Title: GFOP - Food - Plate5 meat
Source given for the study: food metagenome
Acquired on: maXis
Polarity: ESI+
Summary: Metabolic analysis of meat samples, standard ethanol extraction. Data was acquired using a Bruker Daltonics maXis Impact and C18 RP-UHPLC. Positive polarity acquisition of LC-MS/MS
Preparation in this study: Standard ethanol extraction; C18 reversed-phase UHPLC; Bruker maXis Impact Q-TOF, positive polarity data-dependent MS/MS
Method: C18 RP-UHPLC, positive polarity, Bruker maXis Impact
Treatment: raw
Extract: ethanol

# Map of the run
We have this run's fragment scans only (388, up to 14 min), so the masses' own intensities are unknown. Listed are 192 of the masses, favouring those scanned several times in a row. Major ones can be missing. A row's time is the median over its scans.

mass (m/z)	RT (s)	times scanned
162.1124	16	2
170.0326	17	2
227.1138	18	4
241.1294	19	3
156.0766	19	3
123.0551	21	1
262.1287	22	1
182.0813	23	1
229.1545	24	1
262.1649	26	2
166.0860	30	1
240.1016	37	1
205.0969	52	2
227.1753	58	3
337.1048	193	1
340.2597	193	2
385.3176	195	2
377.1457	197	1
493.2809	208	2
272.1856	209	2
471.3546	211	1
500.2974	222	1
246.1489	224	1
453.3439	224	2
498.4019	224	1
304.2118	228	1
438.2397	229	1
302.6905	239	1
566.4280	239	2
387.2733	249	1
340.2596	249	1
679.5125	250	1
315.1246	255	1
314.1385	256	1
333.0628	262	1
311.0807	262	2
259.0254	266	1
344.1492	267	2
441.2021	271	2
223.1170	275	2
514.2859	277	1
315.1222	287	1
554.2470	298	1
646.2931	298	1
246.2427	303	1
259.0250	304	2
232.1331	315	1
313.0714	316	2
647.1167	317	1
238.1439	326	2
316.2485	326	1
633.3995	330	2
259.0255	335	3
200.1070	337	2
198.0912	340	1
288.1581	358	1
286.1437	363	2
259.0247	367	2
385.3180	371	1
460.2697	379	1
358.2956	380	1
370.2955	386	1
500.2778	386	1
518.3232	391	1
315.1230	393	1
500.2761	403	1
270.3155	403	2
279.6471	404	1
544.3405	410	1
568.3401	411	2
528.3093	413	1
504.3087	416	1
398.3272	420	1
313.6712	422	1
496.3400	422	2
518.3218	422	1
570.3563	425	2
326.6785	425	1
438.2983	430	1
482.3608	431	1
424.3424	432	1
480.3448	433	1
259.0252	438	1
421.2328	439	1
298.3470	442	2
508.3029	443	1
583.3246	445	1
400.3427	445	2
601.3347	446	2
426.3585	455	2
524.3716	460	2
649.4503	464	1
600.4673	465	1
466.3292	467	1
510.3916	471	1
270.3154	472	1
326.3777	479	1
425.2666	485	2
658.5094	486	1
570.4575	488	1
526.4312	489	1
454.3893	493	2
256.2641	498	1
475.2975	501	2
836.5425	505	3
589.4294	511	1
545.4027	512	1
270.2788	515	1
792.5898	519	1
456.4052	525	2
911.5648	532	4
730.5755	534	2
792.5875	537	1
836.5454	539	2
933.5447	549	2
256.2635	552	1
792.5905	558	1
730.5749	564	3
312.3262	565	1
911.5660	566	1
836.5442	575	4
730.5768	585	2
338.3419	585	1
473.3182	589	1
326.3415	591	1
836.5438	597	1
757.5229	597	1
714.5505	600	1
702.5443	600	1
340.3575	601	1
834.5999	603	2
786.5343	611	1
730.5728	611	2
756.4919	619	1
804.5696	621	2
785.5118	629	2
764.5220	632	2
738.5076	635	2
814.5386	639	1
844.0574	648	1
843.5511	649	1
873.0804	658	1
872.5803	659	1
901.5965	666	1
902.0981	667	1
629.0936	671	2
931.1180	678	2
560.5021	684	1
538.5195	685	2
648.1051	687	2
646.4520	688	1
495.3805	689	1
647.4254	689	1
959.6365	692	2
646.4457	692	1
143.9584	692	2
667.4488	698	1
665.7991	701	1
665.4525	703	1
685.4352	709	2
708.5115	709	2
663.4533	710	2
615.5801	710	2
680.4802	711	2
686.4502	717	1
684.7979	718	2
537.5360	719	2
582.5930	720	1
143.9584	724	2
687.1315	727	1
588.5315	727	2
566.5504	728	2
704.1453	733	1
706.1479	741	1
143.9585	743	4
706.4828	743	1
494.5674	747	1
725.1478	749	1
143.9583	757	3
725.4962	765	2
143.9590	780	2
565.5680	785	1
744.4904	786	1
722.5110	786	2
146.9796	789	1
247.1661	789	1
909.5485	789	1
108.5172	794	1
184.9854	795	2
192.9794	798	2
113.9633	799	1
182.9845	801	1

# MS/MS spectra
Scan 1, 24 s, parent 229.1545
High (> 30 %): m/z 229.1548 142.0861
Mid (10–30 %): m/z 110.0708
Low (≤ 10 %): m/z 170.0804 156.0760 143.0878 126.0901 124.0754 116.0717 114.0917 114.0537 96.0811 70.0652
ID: Tentatively Tmap, CC(C(=O)N1CCCC1C(=O)[O-])[N+](C)(C)C (C11H21N2O3, [M]+). Confidence 0.68.
Fragment ions: m/z 70.0652 C4H8N+ (C7H13NO3 lost); m/z 96.0811 C6H10N+ (C5H11NO3 lost); m/z 124.0754 C7H10NO+ (C4H11NO2 lost); m/z 142.0861 C7H12NO2+ (C4H9NO lost); m/z 229.1548 precursor
Candidates, with the chance of each: Tmap, CC(C(=O)N1CCCC1C(=O)[O-])[N+](C)(C)C as [M]+ (68%); C[N+](C)(C)CCC(=O)N1CCCC1C(=O)O as [M]+ (in silico) (3%); other (29%)

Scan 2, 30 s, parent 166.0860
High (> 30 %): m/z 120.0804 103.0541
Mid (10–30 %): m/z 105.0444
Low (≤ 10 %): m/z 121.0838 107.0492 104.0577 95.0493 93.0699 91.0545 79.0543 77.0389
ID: [M+H]+ of Phenylalanine (C9H11NO2); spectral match. NC(Cc1ccccc1)C(=O)O. Compound class: Organic acids and derivatives / Carboxylic acids and derivatives.
Fragment ions: m/z 79.0543 C6H7+ (piece *c1ccccc1); m/z 91.0545 C7H7+ benzyl/tropylium; m/z 93.0699 C7H9+ (piece *Cc1ccccc1); m/z 95.0493 C6H7O+ (C3H5NO lost); m/z 103.0541 C8H7+ (CH5NO2 lost); m/z 120.0804 C8H10N+ phenylalanine immonium

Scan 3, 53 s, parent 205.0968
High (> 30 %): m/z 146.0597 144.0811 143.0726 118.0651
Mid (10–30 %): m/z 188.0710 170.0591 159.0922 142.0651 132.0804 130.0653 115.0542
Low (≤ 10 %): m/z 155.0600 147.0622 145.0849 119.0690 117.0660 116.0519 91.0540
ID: Level 2: Tryptophan | C11H12N2O2 | [M+H]+ | NC(Cc1c[nH]c2ccccc12)C(=O)O. Compound class: Organoheterocyclic compounds > Indoles and derivatives.
Fragment ions: m/z 91.0540 C7H7+ (C4H6N2O2 lost); m/z 115.0542 C9H7+ (C2H6N2O2 lost); m/z 117.0660 C4H9N2O2+ (C7H4 lost); m/z 118.0651 C8H8N+ (piece *c1c[nH]c2ccccc12); m/z 130.0653 C9H8N+ indolylmethyl (quinolinium); m/z 132.0804 C9H10N+ (piece *Cc1c[nH]c2ccccc12); m/z 142.0651 C10H8N+ (CH5NO2 lost); m/z 143.0726 C10H9N+•; m/z 144.0811 C10H10N+ (CH3NO2 lost); m/z 146.0597 C9H8NO+ (C2H5NO lost); m/z 159.0922 C10H11N2+ tryptophan immonium; m/z 170.0591 C11H8NO+ (H2O + NH3 lost); m/z 188.0710 C11H10NO2+ (NH3 lost)

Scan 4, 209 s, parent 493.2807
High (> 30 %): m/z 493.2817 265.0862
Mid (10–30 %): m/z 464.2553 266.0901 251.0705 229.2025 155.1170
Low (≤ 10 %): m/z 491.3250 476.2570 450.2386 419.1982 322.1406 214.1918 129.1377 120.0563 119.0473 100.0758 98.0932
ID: [M+H]+ of C28H36N4O4; a weak lead is O=C1C2c3cc(ccc3OC2c2ccc(O)cc2)C2CC(O)=NCCCN1CCCCNCCCN2 or something close to it. Confidence 0.51.
Fragment ions: m/z 100.0758 C5H10NO+; m/z 120.0563 C6H6N3+; m/z 129.1377 C7H17N2+; m/z 155.1170 C8H15N2O+; m/z 214.1918 C11H24N3O+; m/z 229.2025 C11H25N4O+; m/z 251.0705 C16H11O3+; m/z 265.0862 C17H13O3+; m/z 419.1982 C25H27N2O4+ (C3H10N2 lost); m/z 450.2386 C26H32N3O4+ (C2H5N lost); m/z 464.2553 C27H34N3O4+ (CH3N lost); m/z 493.2817 precursor
Candidates for C28H36N4O4 [M+H]+, with the chance of each: O=C1C2c3cc(ccc3OC2c2ccc(O)cc2)C2CC(O)=NCCCN1CCCCNCCCN2 (35%); O=C1CC2NCCCNCCCCN(CCCN1)C(=O)C=Cc1ccc(O)c(c1)Oc1ccc2cc1 (12%); O=C1CC2NCCCNCCCCN(CCCN1)C(=O)C1c3c(cccc32)OC1c1ccc(O)cc1 (11%); O=C1CC2NCCCCNCCCN(CCCN1)C(=O)C1c3cc2ccc3OC1c1ccc(O)cc1 (6%); other (36%)

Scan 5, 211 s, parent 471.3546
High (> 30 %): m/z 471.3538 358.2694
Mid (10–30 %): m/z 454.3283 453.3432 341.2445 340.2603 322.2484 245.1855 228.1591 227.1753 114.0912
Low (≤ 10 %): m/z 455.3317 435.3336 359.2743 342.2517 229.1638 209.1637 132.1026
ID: [M+H]+ of C24H46N4O5, probably NCCCCCC(=O)NCCCCCC(=O)NCCCCCC(=O)NCCCCCC(=O)O. Confidence 0.76.
Fragment ions: m/z 114.0912 C6H12NO+ (piece *C(=O)CCCCCN); m/z 132.1026 C6H14NO2+ (piece *NCCCCCC(=O)O); m/z 209.1637 C12H21N2O+; m/z 227.1753 C12H23N2O2+ (piece *C(=O)CCCCCNC(=O)CCCCCN); m/z 228.1591 C12H22NO3+ (piece *CCCCCC(=O)NCCCCCC(=O)O); m/z 245.1855 C12H25N2O3+ (piece *NCCCCCC(=O)NCCCCCC(=O)O); m/z 322.2484 C18H32N3O2+ (C6H15NO3 lost); m/z 340.2603 C18H34N3O3+ (piece *C(=O)CCCCCNC(=O)CCCCCNC(=O)CCCCCN); m/z 341.2445 C18H33N2O4+ (piece *CCCCCC(=O)NCCCCCC(=O)NCCCCCC(=O)O); m/z 358.2694 C18H36N3O4+ (piece *NCCCCCC(=O)NCCCCCC(=O)NCCCCCC(=O)O); m/z 435.3336 C24H43N4O3+ (2 H2O lost); m/z 453.3432 C24H45N4O4+ (H2O lost); m/z 454.3283 C24H44N3O5+ (NH3 lost); m/z 471.3538 precursor
Candidates for C24H46N4O5 [M+H]+, with the chance of each: NCCCCCC(=O)NCCCCCC(=O)NCCCCCC(=O)NCCCCCC(=O)O (76%); other (24%)

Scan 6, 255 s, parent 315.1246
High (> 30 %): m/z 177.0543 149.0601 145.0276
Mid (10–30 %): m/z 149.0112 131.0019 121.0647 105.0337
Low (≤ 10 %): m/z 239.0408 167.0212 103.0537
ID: [M+H]+ of C18H18O5; a weak lead is p-Hydroxyphenethyl trans-ferulate, COc1cc(C=CC(=O)OCCc2ccc(O)cc2)ccc1O or something close to it. Confidence 0.63.
Fragment ions: m/z 103.0537 C8H7+; m/z 105.0337 C7H5O+; m/z 121.0647 C8H9O+ (C10H10O4 lost); m/z 145.0276 C9H5O2+ (C9H14O3 lost); m/z 149.0601 C9H9O2+ (C9H10O3 lost); m/z 177.0543 C10H9O3+ (C8H10O2 lost)

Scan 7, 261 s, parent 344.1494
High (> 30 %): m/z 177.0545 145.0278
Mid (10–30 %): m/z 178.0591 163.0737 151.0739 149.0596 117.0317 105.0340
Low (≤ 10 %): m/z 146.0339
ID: Level 2: n-feruloyl-3-methoxytyramine | C19H21NO5 | [M+H]+ | COc1cc(C=CC(O)=NCCc2ccc(O)c(OC)c2)ccc1O.
Fragment ions: m/z 145.0278 C9H5O2+ (C10H17NO3 lost); m/z 149.0596 C9H9O2+ (C10H13NO3 lost); m/z 177.0545 C10H9O3+ (C9H13NO2 lost)

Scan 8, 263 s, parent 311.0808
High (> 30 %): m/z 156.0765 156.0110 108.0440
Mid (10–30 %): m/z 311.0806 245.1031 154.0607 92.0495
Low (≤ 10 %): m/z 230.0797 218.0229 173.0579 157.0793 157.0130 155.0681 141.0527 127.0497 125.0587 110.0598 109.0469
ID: [M+H]+ of C12H14N4O4S, probably Sulfadimethoxine, COc1cc(NS(=O)(=O)c2ccc(N)cc2)nc(OC)n1. Confidence 0.79.
Fragment ions: m/z 92.0495 C6H6N+ (piece *c1ccc(N)cc1); m/z 108.0440 C6H6NO+; m/z 154.0607 C6H8N3O2+ (piece *Nc1cc(OC)nc(OC)n1); m/z 156.0110 C6H6NO2S+ (piece *S(=O)(=O)c1ccc(N)cc1); m/z 156.0765 C6H10N3O2+ (piece *Nc1cc(OC)nc(OC)n1); m/z 218.0229 C6H8N3O4S+ (piece *S(=O)(=O)Nc1cc(OC)nc(OC)n1); m/z 245.1031 C12H13N4O2+ (H2O2S lost); m/z 311.0806 precursor
Candidates for C12H14N4O4S [M+H]+, with the chance of each: Sulfadimethoxine, COc1cc(NS(=O)(=O)c2ccc(N)cc2)nc(OC)n1 (79%); sulphamoprine, COc1cc(OC)nc(NS(=O)(=O)c2ccc(N)cc2)n1 (9%); Sulfadoxine, COc1ncnc(NS(=O)(=O)c2ccc(N)cc2)c1OC (5%); other (7%)

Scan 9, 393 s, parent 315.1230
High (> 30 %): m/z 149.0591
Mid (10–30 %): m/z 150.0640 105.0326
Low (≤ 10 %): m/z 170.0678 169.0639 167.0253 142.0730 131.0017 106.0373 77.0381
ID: Diethylene glycol dibenzoate, O=C(OCCOCCOC(=O)c1ccccc1)c1ccccc1 or a close isomer (C18H18O5, [M+H]+). Confidence 0.93.
Fragment ions: m/z 105.0326 C7H5O+; m/z 149.0591 C9H9O2+ (C9H10O3 lost); m/z 169.0639 C12H9O+ (C6H10O4 lost)
Candidates for C18H18O5 [M+H]+, with the chance of each: Diethylene glycol dibenzoate, O=C(OCCOCCOC(=O)c1ccccc1)c1ccccc1 (41%); other (59%)

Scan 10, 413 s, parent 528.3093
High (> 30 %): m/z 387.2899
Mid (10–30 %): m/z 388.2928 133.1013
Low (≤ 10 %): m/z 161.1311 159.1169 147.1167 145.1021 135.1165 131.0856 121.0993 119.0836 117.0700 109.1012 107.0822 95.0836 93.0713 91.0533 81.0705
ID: Level 3: LPE 22:5 | C27H46NO7P | [M+H]+.
Fragment ions: m/z 81.0705 C6H9+; m/z 91.0533 C7H7+; m/z 109.1012 C8H13+; m/z 131.0856 C10H11+; m/z 133.1013 C10H13+; m/z 147.1167 C11H15+; m/z 159.1169 C12H15+; m/z 387.2899 C25H39O3+ (C2H8NO4P lost)

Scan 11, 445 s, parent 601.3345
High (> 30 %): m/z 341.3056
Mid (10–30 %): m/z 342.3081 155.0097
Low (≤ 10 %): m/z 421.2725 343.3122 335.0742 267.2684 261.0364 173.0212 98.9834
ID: Likely the lipid LPI 18:0 (C27H53O12P, [M+H]+). Confidence 0.78.
Fragment ions: m/z 155.0097 C3H8O5P+; m/z 341.3056 C21H41O3+

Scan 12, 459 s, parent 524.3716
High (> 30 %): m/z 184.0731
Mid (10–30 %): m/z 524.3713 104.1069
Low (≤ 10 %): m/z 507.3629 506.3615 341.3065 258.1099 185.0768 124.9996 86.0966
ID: Fragments are those of a lysophosphatidylcholine. Mass fits LPC 18:0, C26H54NO7P, as [M+H]+.
Fragment ions: m/z 104.1069 C5H14NO+; m/z 124.9996 C2H6O4P+; m/z 184.0731 C5H15NO4P+; m/z 506.3615 C26H53NO6P+ (H2O lost); m/z 524.3713 precursor

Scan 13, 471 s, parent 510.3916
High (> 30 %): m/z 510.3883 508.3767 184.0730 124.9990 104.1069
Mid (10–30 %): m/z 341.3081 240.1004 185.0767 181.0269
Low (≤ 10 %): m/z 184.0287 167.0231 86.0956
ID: [M+H]+ of C26H56NO6P. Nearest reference: LPC O-18:0; the fit is partial.
Fragment ions: m/z 104.1069 C5H14NO+; m/z 124.9990 C2H6O4P+; m/z 181.0269 C5H10O5P+; m/z 184.0730 C5H15NO4P+; m/z 240.1004 C8H19NO5P+; m/z 510.3883 precursor

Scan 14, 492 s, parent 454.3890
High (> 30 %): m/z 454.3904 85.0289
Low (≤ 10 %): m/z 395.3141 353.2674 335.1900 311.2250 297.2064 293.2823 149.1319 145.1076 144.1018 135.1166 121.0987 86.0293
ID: CAR 20:1, C27H51NO4, [M+H]+; acylcarnitine by its class-specific fragments.
Fragment ions: m/z 85.0289 C4H5O2+; m/z 135.1166 C10H15+; m/z 144.1018 C7H14NO2+; m/z 149.1319 C11H17+; m/z 297.2064 C17H29O4+ (C10H23N lost); m/z 353.2674 C21H37O4+ (C6H15N lost); m/z 395.3141 C24H43O4+ (C3H9N lost); m/z 454.3904 precursor

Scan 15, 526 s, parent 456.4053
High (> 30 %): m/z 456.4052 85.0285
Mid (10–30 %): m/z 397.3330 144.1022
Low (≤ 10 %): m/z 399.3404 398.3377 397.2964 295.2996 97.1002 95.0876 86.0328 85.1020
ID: Level 3: CAR 20:0 | C27H53NO4 | [M+H]+.
Fragment ions: m/z 85.0285 C4H5O2+; m/z 85.1020 C6H13+; m/z 144.1022 C7H14NO2+; m/z 295.2996 C20H39O+ (C7H15NO3 lost); m/z 456.4052 precursor

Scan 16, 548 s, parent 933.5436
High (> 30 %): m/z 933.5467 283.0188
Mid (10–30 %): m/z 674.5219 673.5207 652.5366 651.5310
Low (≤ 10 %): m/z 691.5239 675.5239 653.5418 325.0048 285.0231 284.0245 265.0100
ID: [M+Na]+ of PI 40:6, C49H83O13P. Confidence 0.95.
Fragment ions: m/z 283.0188 C6H13NaO9P+; m/z 933.5467 precursor

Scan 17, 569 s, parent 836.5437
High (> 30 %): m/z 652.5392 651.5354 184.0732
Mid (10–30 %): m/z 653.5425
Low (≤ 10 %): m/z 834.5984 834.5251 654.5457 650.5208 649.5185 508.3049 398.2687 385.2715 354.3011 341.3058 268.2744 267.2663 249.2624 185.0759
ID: Lipid: PS 40:6 (C46H78NO10P, [M+H]+).
Fragment ions: m/z 341.3058 C21H41O3+; m/z 385.2715 C18H42O6P+; m/z 398.2687 C25H36NO3+; m/z 651.5354 C43H71O4+ (C3H8NO6P lost)

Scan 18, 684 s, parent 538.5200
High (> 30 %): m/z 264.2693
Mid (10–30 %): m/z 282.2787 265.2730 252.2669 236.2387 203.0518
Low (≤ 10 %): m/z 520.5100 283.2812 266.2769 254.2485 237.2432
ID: ceramide; Cer 18:1;O2/16:0; C34H67NO3; [M+H]+. Double-bond positions are not determined.
Fragment ions: m/z 264.2693 C18H34N+; m/z 282.2787 C18H36NO+

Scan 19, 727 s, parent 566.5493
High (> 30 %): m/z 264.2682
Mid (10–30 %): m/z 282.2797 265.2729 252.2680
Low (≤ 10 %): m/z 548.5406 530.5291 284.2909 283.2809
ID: Lipid: Cer 18:1;O2/18:0 (C36H71NO3, [M+H]+). Double-bond positions are not determined.
Fragment ions: m/z 252.2680 C17H34N+; m/z 264.2682 C18H34N+; m/z 282.2797 C18H36NO+; m/z 548.5406 C36H70NO2+ (H2O lost)

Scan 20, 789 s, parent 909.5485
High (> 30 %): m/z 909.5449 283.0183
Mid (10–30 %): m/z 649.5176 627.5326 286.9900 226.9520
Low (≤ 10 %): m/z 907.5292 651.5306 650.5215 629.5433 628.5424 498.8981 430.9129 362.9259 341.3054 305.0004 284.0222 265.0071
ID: Tentatively the lipid PI 38:4 (C47H83O13P, [M+Na]+). Confidence 0.52.
Fragment ions: m/z 283.0183 C6H13NaO9P+; m/z 341.3054 C21H41O3+; m/z 909.5449 precursor

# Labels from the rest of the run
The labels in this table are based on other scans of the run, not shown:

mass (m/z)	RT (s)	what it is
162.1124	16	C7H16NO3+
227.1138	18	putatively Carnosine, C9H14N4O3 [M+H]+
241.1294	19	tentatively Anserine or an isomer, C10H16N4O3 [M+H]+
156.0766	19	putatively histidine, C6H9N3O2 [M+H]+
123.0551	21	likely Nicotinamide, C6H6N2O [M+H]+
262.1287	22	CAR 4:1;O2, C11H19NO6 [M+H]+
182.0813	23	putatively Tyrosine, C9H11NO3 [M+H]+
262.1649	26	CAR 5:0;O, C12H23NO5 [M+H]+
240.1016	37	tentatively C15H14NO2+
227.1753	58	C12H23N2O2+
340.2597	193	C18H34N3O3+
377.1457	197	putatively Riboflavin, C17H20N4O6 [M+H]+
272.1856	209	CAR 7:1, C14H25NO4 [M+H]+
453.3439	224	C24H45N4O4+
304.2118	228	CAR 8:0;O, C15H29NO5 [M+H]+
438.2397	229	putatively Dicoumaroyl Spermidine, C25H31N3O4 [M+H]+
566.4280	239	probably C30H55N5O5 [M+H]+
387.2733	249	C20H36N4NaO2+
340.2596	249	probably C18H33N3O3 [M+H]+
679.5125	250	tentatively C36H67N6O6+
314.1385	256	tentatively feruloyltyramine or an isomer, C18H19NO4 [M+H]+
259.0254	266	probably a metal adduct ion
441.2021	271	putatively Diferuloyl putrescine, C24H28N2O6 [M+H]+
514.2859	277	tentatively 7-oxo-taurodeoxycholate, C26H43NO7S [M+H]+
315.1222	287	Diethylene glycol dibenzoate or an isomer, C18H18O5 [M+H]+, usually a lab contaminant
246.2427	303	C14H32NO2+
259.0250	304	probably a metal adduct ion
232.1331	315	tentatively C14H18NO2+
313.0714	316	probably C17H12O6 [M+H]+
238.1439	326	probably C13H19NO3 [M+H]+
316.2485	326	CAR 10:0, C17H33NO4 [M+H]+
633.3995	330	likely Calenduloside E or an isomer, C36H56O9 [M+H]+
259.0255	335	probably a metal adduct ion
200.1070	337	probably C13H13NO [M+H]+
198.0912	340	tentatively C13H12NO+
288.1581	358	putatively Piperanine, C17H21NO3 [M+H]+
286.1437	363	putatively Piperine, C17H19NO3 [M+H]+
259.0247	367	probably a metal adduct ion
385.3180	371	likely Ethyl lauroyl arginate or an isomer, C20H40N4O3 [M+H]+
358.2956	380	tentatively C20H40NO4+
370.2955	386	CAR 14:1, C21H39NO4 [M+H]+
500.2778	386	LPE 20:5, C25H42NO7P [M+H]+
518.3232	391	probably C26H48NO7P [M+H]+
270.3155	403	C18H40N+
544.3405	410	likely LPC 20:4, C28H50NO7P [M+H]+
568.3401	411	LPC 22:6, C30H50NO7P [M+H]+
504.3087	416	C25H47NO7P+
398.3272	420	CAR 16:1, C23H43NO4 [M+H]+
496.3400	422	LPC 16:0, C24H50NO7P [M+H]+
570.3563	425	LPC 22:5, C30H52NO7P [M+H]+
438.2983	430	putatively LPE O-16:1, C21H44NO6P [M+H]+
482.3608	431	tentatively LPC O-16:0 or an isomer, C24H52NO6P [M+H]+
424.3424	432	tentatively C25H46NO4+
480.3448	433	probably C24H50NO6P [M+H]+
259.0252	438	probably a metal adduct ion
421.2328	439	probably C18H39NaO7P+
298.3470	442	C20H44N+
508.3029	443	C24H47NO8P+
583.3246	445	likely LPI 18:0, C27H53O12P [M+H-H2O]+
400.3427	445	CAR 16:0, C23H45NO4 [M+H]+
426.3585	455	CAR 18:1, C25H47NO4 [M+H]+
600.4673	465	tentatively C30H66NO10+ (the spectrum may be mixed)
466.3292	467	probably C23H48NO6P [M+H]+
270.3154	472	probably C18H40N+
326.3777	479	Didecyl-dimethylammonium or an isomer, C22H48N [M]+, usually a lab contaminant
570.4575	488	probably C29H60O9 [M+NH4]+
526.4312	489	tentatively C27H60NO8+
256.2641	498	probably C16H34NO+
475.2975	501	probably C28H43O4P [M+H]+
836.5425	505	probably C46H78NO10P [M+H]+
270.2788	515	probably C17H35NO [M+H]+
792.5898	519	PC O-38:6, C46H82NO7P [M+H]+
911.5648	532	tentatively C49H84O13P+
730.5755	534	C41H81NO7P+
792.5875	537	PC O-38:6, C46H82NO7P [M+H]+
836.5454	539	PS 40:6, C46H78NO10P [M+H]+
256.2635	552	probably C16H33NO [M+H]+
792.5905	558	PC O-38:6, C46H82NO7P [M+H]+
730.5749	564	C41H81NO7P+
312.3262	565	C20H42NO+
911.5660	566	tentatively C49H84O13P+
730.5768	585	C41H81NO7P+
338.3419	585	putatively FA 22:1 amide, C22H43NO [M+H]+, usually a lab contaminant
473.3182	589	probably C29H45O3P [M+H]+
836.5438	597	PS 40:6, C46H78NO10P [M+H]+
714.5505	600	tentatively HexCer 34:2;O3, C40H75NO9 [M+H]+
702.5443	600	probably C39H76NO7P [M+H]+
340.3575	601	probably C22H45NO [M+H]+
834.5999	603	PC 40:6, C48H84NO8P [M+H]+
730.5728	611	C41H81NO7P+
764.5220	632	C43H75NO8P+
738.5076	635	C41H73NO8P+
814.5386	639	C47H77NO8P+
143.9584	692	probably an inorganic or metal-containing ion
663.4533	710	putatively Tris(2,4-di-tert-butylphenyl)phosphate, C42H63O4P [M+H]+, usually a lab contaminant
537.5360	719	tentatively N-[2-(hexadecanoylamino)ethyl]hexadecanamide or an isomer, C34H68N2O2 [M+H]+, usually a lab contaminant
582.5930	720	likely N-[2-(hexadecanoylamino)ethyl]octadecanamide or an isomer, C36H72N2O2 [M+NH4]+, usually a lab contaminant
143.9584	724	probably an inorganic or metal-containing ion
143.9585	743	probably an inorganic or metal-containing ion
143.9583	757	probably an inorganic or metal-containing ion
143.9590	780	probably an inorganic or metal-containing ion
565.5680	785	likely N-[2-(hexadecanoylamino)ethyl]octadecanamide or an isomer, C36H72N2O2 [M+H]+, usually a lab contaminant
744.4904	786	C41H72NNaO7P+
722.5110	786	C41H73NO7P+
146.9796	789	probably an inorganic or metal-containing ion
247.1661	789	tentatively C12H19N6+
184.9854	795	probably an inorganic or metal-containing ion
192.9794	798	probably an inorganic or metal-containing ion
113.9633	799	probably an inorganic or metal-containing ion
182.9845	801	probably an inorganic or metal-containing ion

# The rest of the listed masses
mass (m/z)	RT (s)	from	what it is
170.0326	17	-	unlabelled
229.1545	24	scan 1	tentatively Tmap, C11H21N2O3 [M]+
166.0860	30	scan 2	putatively Phenylalanine, C9H11NO2 [M+H]+
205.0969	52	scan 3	putatively Tryptophan, C11H12N2O2 [M+H]+
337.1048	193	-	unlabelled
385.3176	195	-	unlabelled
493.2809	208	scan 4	tentatively O=C1C2c3cc(ccc3OC2c2ccc(O)cc2)C2CC(O)=NCCCN1CCCCNCCCN2 or an isomer, C28H36N4O4 [M+H]+
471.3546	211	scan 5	likely NCCCCCC(=O)NCCCCCC(=O)NCCCCCC(=O)NCCCCCC(=O)O, C24H46N4O5 [M+H]+, usually a lab contaminant
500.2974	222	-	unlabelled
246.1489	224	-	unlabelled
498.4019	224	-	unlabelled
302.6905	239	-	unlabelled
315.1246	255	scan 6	tentatively p-Hydroxyphenethyl trans-ferulate or an isomer, C18H18O5 [M+H]+
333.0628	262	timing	probably [M+Na]+ of the molecule that gives 311.0807 (likely Sulfadimethoxine), often an added standard
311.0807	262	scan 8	likely Sulfadimethoxine, C12H14N4O4S [M+H]+, often an added standard
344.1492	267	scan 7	putatively n-feruloyl-3-methoxytyramine, C19H21NO5 [M+H]+
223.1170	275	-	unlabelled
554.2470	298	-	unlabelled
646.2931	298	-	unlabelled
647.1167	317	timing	probably [2M+Na]+ of the molecule that gives 313.0714 (C17H12O6)
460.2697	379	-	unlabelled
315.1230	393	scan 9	Diethylene glycol dibenzoate or an isomer, C18H18O5 [M+H]+, usually a lab contaminant
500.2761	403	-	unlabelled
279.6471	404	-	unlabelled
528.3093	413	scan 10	LPE 22:5, C27H46NO7P [M+H]+
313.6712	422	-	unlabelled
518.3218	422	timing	probably [M+Na]+ of the molecule that gives 496.3400 (LPC 16:0)
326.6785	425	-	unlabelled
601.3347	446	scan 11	likely LPI 18:0, C27H53O12P [M+H]+
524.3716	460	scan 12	LPC 18:0, C26H54NO7P [M+H]+
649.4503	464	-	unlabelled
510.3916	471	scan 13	tentatively LPC O-18:0 or an isomer, C26H56NO6P [M+H]+
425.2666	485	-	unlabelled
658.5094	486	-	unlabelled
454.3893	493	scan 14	CAR 20:1, C27H51NO4 [M+H]+
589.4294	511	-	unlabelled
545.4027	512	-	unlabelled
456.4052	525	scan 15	CAR 20:0, C27H53NO4 [M+H]+
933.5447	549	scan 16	PI 40:6, C49H83O13P [M+Na]+
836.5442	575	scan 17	PS 40:6, C46H78NO10P [M+H]+
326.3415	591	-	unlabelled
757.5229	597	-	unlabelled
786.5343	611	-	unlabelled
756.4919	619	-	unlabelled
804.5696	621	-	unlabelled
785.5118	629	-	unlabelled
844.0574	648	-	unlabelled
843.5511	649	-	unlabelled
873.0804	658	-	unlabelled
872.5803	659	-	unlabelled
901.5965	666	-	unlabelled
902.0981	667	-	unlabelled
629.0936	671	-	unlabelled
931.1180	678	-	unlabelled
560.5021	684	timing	probably [M+Na]+ of the molecule that gives 538.5195 (Cer 18:1;O2/16:0)
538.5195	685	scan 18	Cer 18:1;O2/16:0, C34H67NO3 [M+H]+
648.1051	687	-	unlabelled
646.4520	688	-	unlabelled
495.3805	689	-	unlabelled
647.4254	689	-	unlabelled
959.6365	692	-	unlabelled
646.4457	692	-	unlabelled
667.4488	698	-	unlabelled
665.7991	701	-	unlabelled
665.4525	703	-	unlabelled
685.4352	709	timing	probably [M+Na]+ of the molecule that gives 663.4533 (putatively Tris(2,4-di-tert-butylphenyl)phosphate), usually a lab contaminant
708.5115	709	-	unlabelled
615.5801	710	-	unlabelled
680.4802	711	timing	probably [M+NH4]+ of the molecule that gives 663.4533 (putatively Tris(2,4-di-tert-butylphenyl)phosphate), usually a lab contaminant
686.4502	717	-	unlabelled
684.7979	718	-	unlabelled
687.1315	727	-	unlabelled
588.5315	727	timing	probably [M+Na]+ of the molecule that gives 566.5504 (Cer 18:1;O2/18:0)
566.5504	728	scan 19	Cer 18:1;O2/18:0, C36H71NO3 [M+H]+
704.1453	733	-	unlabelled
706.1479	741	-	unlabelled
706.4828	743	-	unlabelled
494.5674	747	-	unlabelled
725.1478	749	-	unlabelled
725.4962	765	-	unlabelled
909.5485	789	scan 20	tentatively PI 38:4, C47H83O13P [M+Na]+
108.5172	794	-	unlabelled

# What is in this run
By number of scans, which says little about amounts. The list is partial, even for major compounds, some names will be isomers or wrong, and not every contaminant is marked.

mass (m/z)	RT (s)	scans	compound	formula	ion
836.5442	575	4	PS 40:6	C46H78NO10P	[M+H]+
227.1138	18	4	putatively Carnosine	C9H14N4O3	[M+H]+
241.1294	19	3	tentatively Anserine or an isomer	C10H16N4O3	[M+H]+
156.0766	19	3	putatively histidine	C6H9N3O2	[M+H]+
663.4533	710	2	putatively Tris(2,4-di-tert-butylphenyl)phosphate, usually a lab contaminant	C42H63O4P	[M+H]+
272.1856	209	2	CAR 7:1	C14H25NO4	[M+H]+
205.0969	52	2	putatively Tryptophan	C11H12N2O2	[M+H]+
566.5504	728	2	Cer 18:1;O2/18:0	C36H71NO3	[M+H]+
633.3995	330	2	likely Calenduloside E or an isomer	C36H56O9	[M+H]+
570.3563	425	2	LPC 22:5	C30H52NO7P	[M+H]+
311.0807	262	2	likely Sulfadimethoxine, often an added standard	C12H14N4O4S	[M+H]+
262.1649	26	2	CAR 5:0;O	C12H23NO5	[M+H]+
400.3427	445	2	CAR 16:0	C23H45NO4	[M+H]+
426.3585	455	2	CAR 18:1	C25H47NO4	[M+H]+
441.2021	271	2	putatively Diferuloyl putrescine	C24H28N2O6	[M+H]+
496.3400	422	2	LPC 16:0	C24H50NO7P	[M+H]+
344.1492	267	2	putatively n-feruloyl-3-methoxytyramine	C19H21NO5	[M+H]+
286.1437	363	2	putatively Piperine	C17H19NO3	[M+H]+
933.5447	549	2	PI 40:6	C49H83O13P	[M+Na]+
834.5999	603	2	PC 40:6	C48H84NO8P	[M+H]+
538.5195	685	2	Cer 18:1;O2/16:0	C34H67NO3	[M+H]+
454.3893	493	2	CAR 20:1	C27H51NO4	[M+H]+
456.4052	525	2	CAR 20:0	C27H53NO4	[M+H]+
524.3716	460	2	LPC 18:0	C26H54NO7P	[M+H]+
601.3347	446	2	likely LPI 18:0	C27H53O12P	[M+H]+
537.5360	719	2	tentatively N-[2-(hexadecanoylamino)ethyl]hexadecanamide or an isomer, usually a lab contaminant	C34H68N2O2	[M+H]+
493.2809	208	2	tentatively O=C1C2c3cc(ccc3OC2c2ccc(O)cc2)C2CC(O)=NCCCN1CCCCNCCCN2 or an isomer	C28H36N4O4	[M+H]+
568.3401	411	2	LPC 22:6	C30H50NO7P	[M+H]+
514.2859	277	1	tentatively 7-oxo-taurodeoxycholate	C26H43NO7S	[M+H]+
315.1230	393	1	Diethylene glycol dibenzoate or an isomer, usually a lab contaminant	C18H18O5	[M+H]+
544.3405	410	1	likely LPC 20:4	C28H50NO7P	[M+H]+
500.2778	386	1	LPE 20:5	C25H42NO7P	[M+H]+
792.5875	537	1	PC O-38:6	C46H82NO7P	[M+H]+
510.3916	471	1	tentatively LPC O-18:0 or an isomer	C26H56NO6P	[M+H]+
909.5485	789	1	tentatively PI 38:4	C47H83O13P	[M+Na]+
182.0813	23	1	putatively Tyrosine	C9H11NO3	[M+H]+
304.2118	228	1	CAR 8:0;O	C15H29NO5	[M+H]+
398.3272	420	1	CAR 16:1	C23H43NO4	[M+H]+
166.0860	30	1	putatively Phenylalanine	C9H11NO2	[M+H]+
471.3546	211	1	likely NCCCCCC(=O)NCCCCCC(=O)NCCCCCC(=O)NCCCCCC(=O)O, usually a lab contaminant	C24H46N4O5	[M+H]+
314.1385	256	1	tentatively feruloyltyramine or an isomer	C18H19NO4	[M+H]+
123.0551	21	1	likely Nicotinamide	C6H6N2O	[M+H]+
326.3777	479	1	Didecyl-dimethylammonium or an isomer, usually a lab contaminant	C22H48N	[M]+
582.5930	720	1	likely N-[2-(hexadecanoylamino)ethyl]octadecanamide or an isomer, usually a lab contaminant	C36H72N2O2	[M+NH4]+
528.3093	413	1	LPE 22:5	C27H46NO7P	[M+H]+
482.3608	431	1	tentatively LPC O-16:0 or an isomer	C24H52NO6P	[M+H]+
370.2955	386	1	CAR 14:1	C21H39NO4	[M+H]+
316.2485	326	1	CAR 10:0	C17H33NO4	[M+H]+
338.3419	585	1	putatively FA 22:1 amide, usually a lab contaminant	C22H43NO	[M+H]+
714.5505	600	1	tentatively HexCer 34:2;O3	C40H75NO9	[M+H]+
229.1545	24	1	tentatively Tmap	C11H21N2O3	[M]+
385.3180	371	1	likely Ethyl lauroyl arginate or an isomer	C20H40N4O3	[M+H]+
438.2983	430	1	putatively LPE O-16:1	C21H44NO6P	[M+H]+
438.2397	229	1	putatively Dicoumaroyl Spermidine	C25H31N3O4	[M+H]+
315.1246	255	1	tentatively p-Hydroxyphenethyl trans-ferulate or an isomer	C18H18O5	[M+H]+
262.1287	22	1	CAR 4:1;O2	C11H19NO6	[M+H]+
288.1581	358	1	putatively Piperanine	C17H21NO3	[M+H]+
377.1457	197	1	putatively Riboflavin	C17H20N4O6	[M+H]+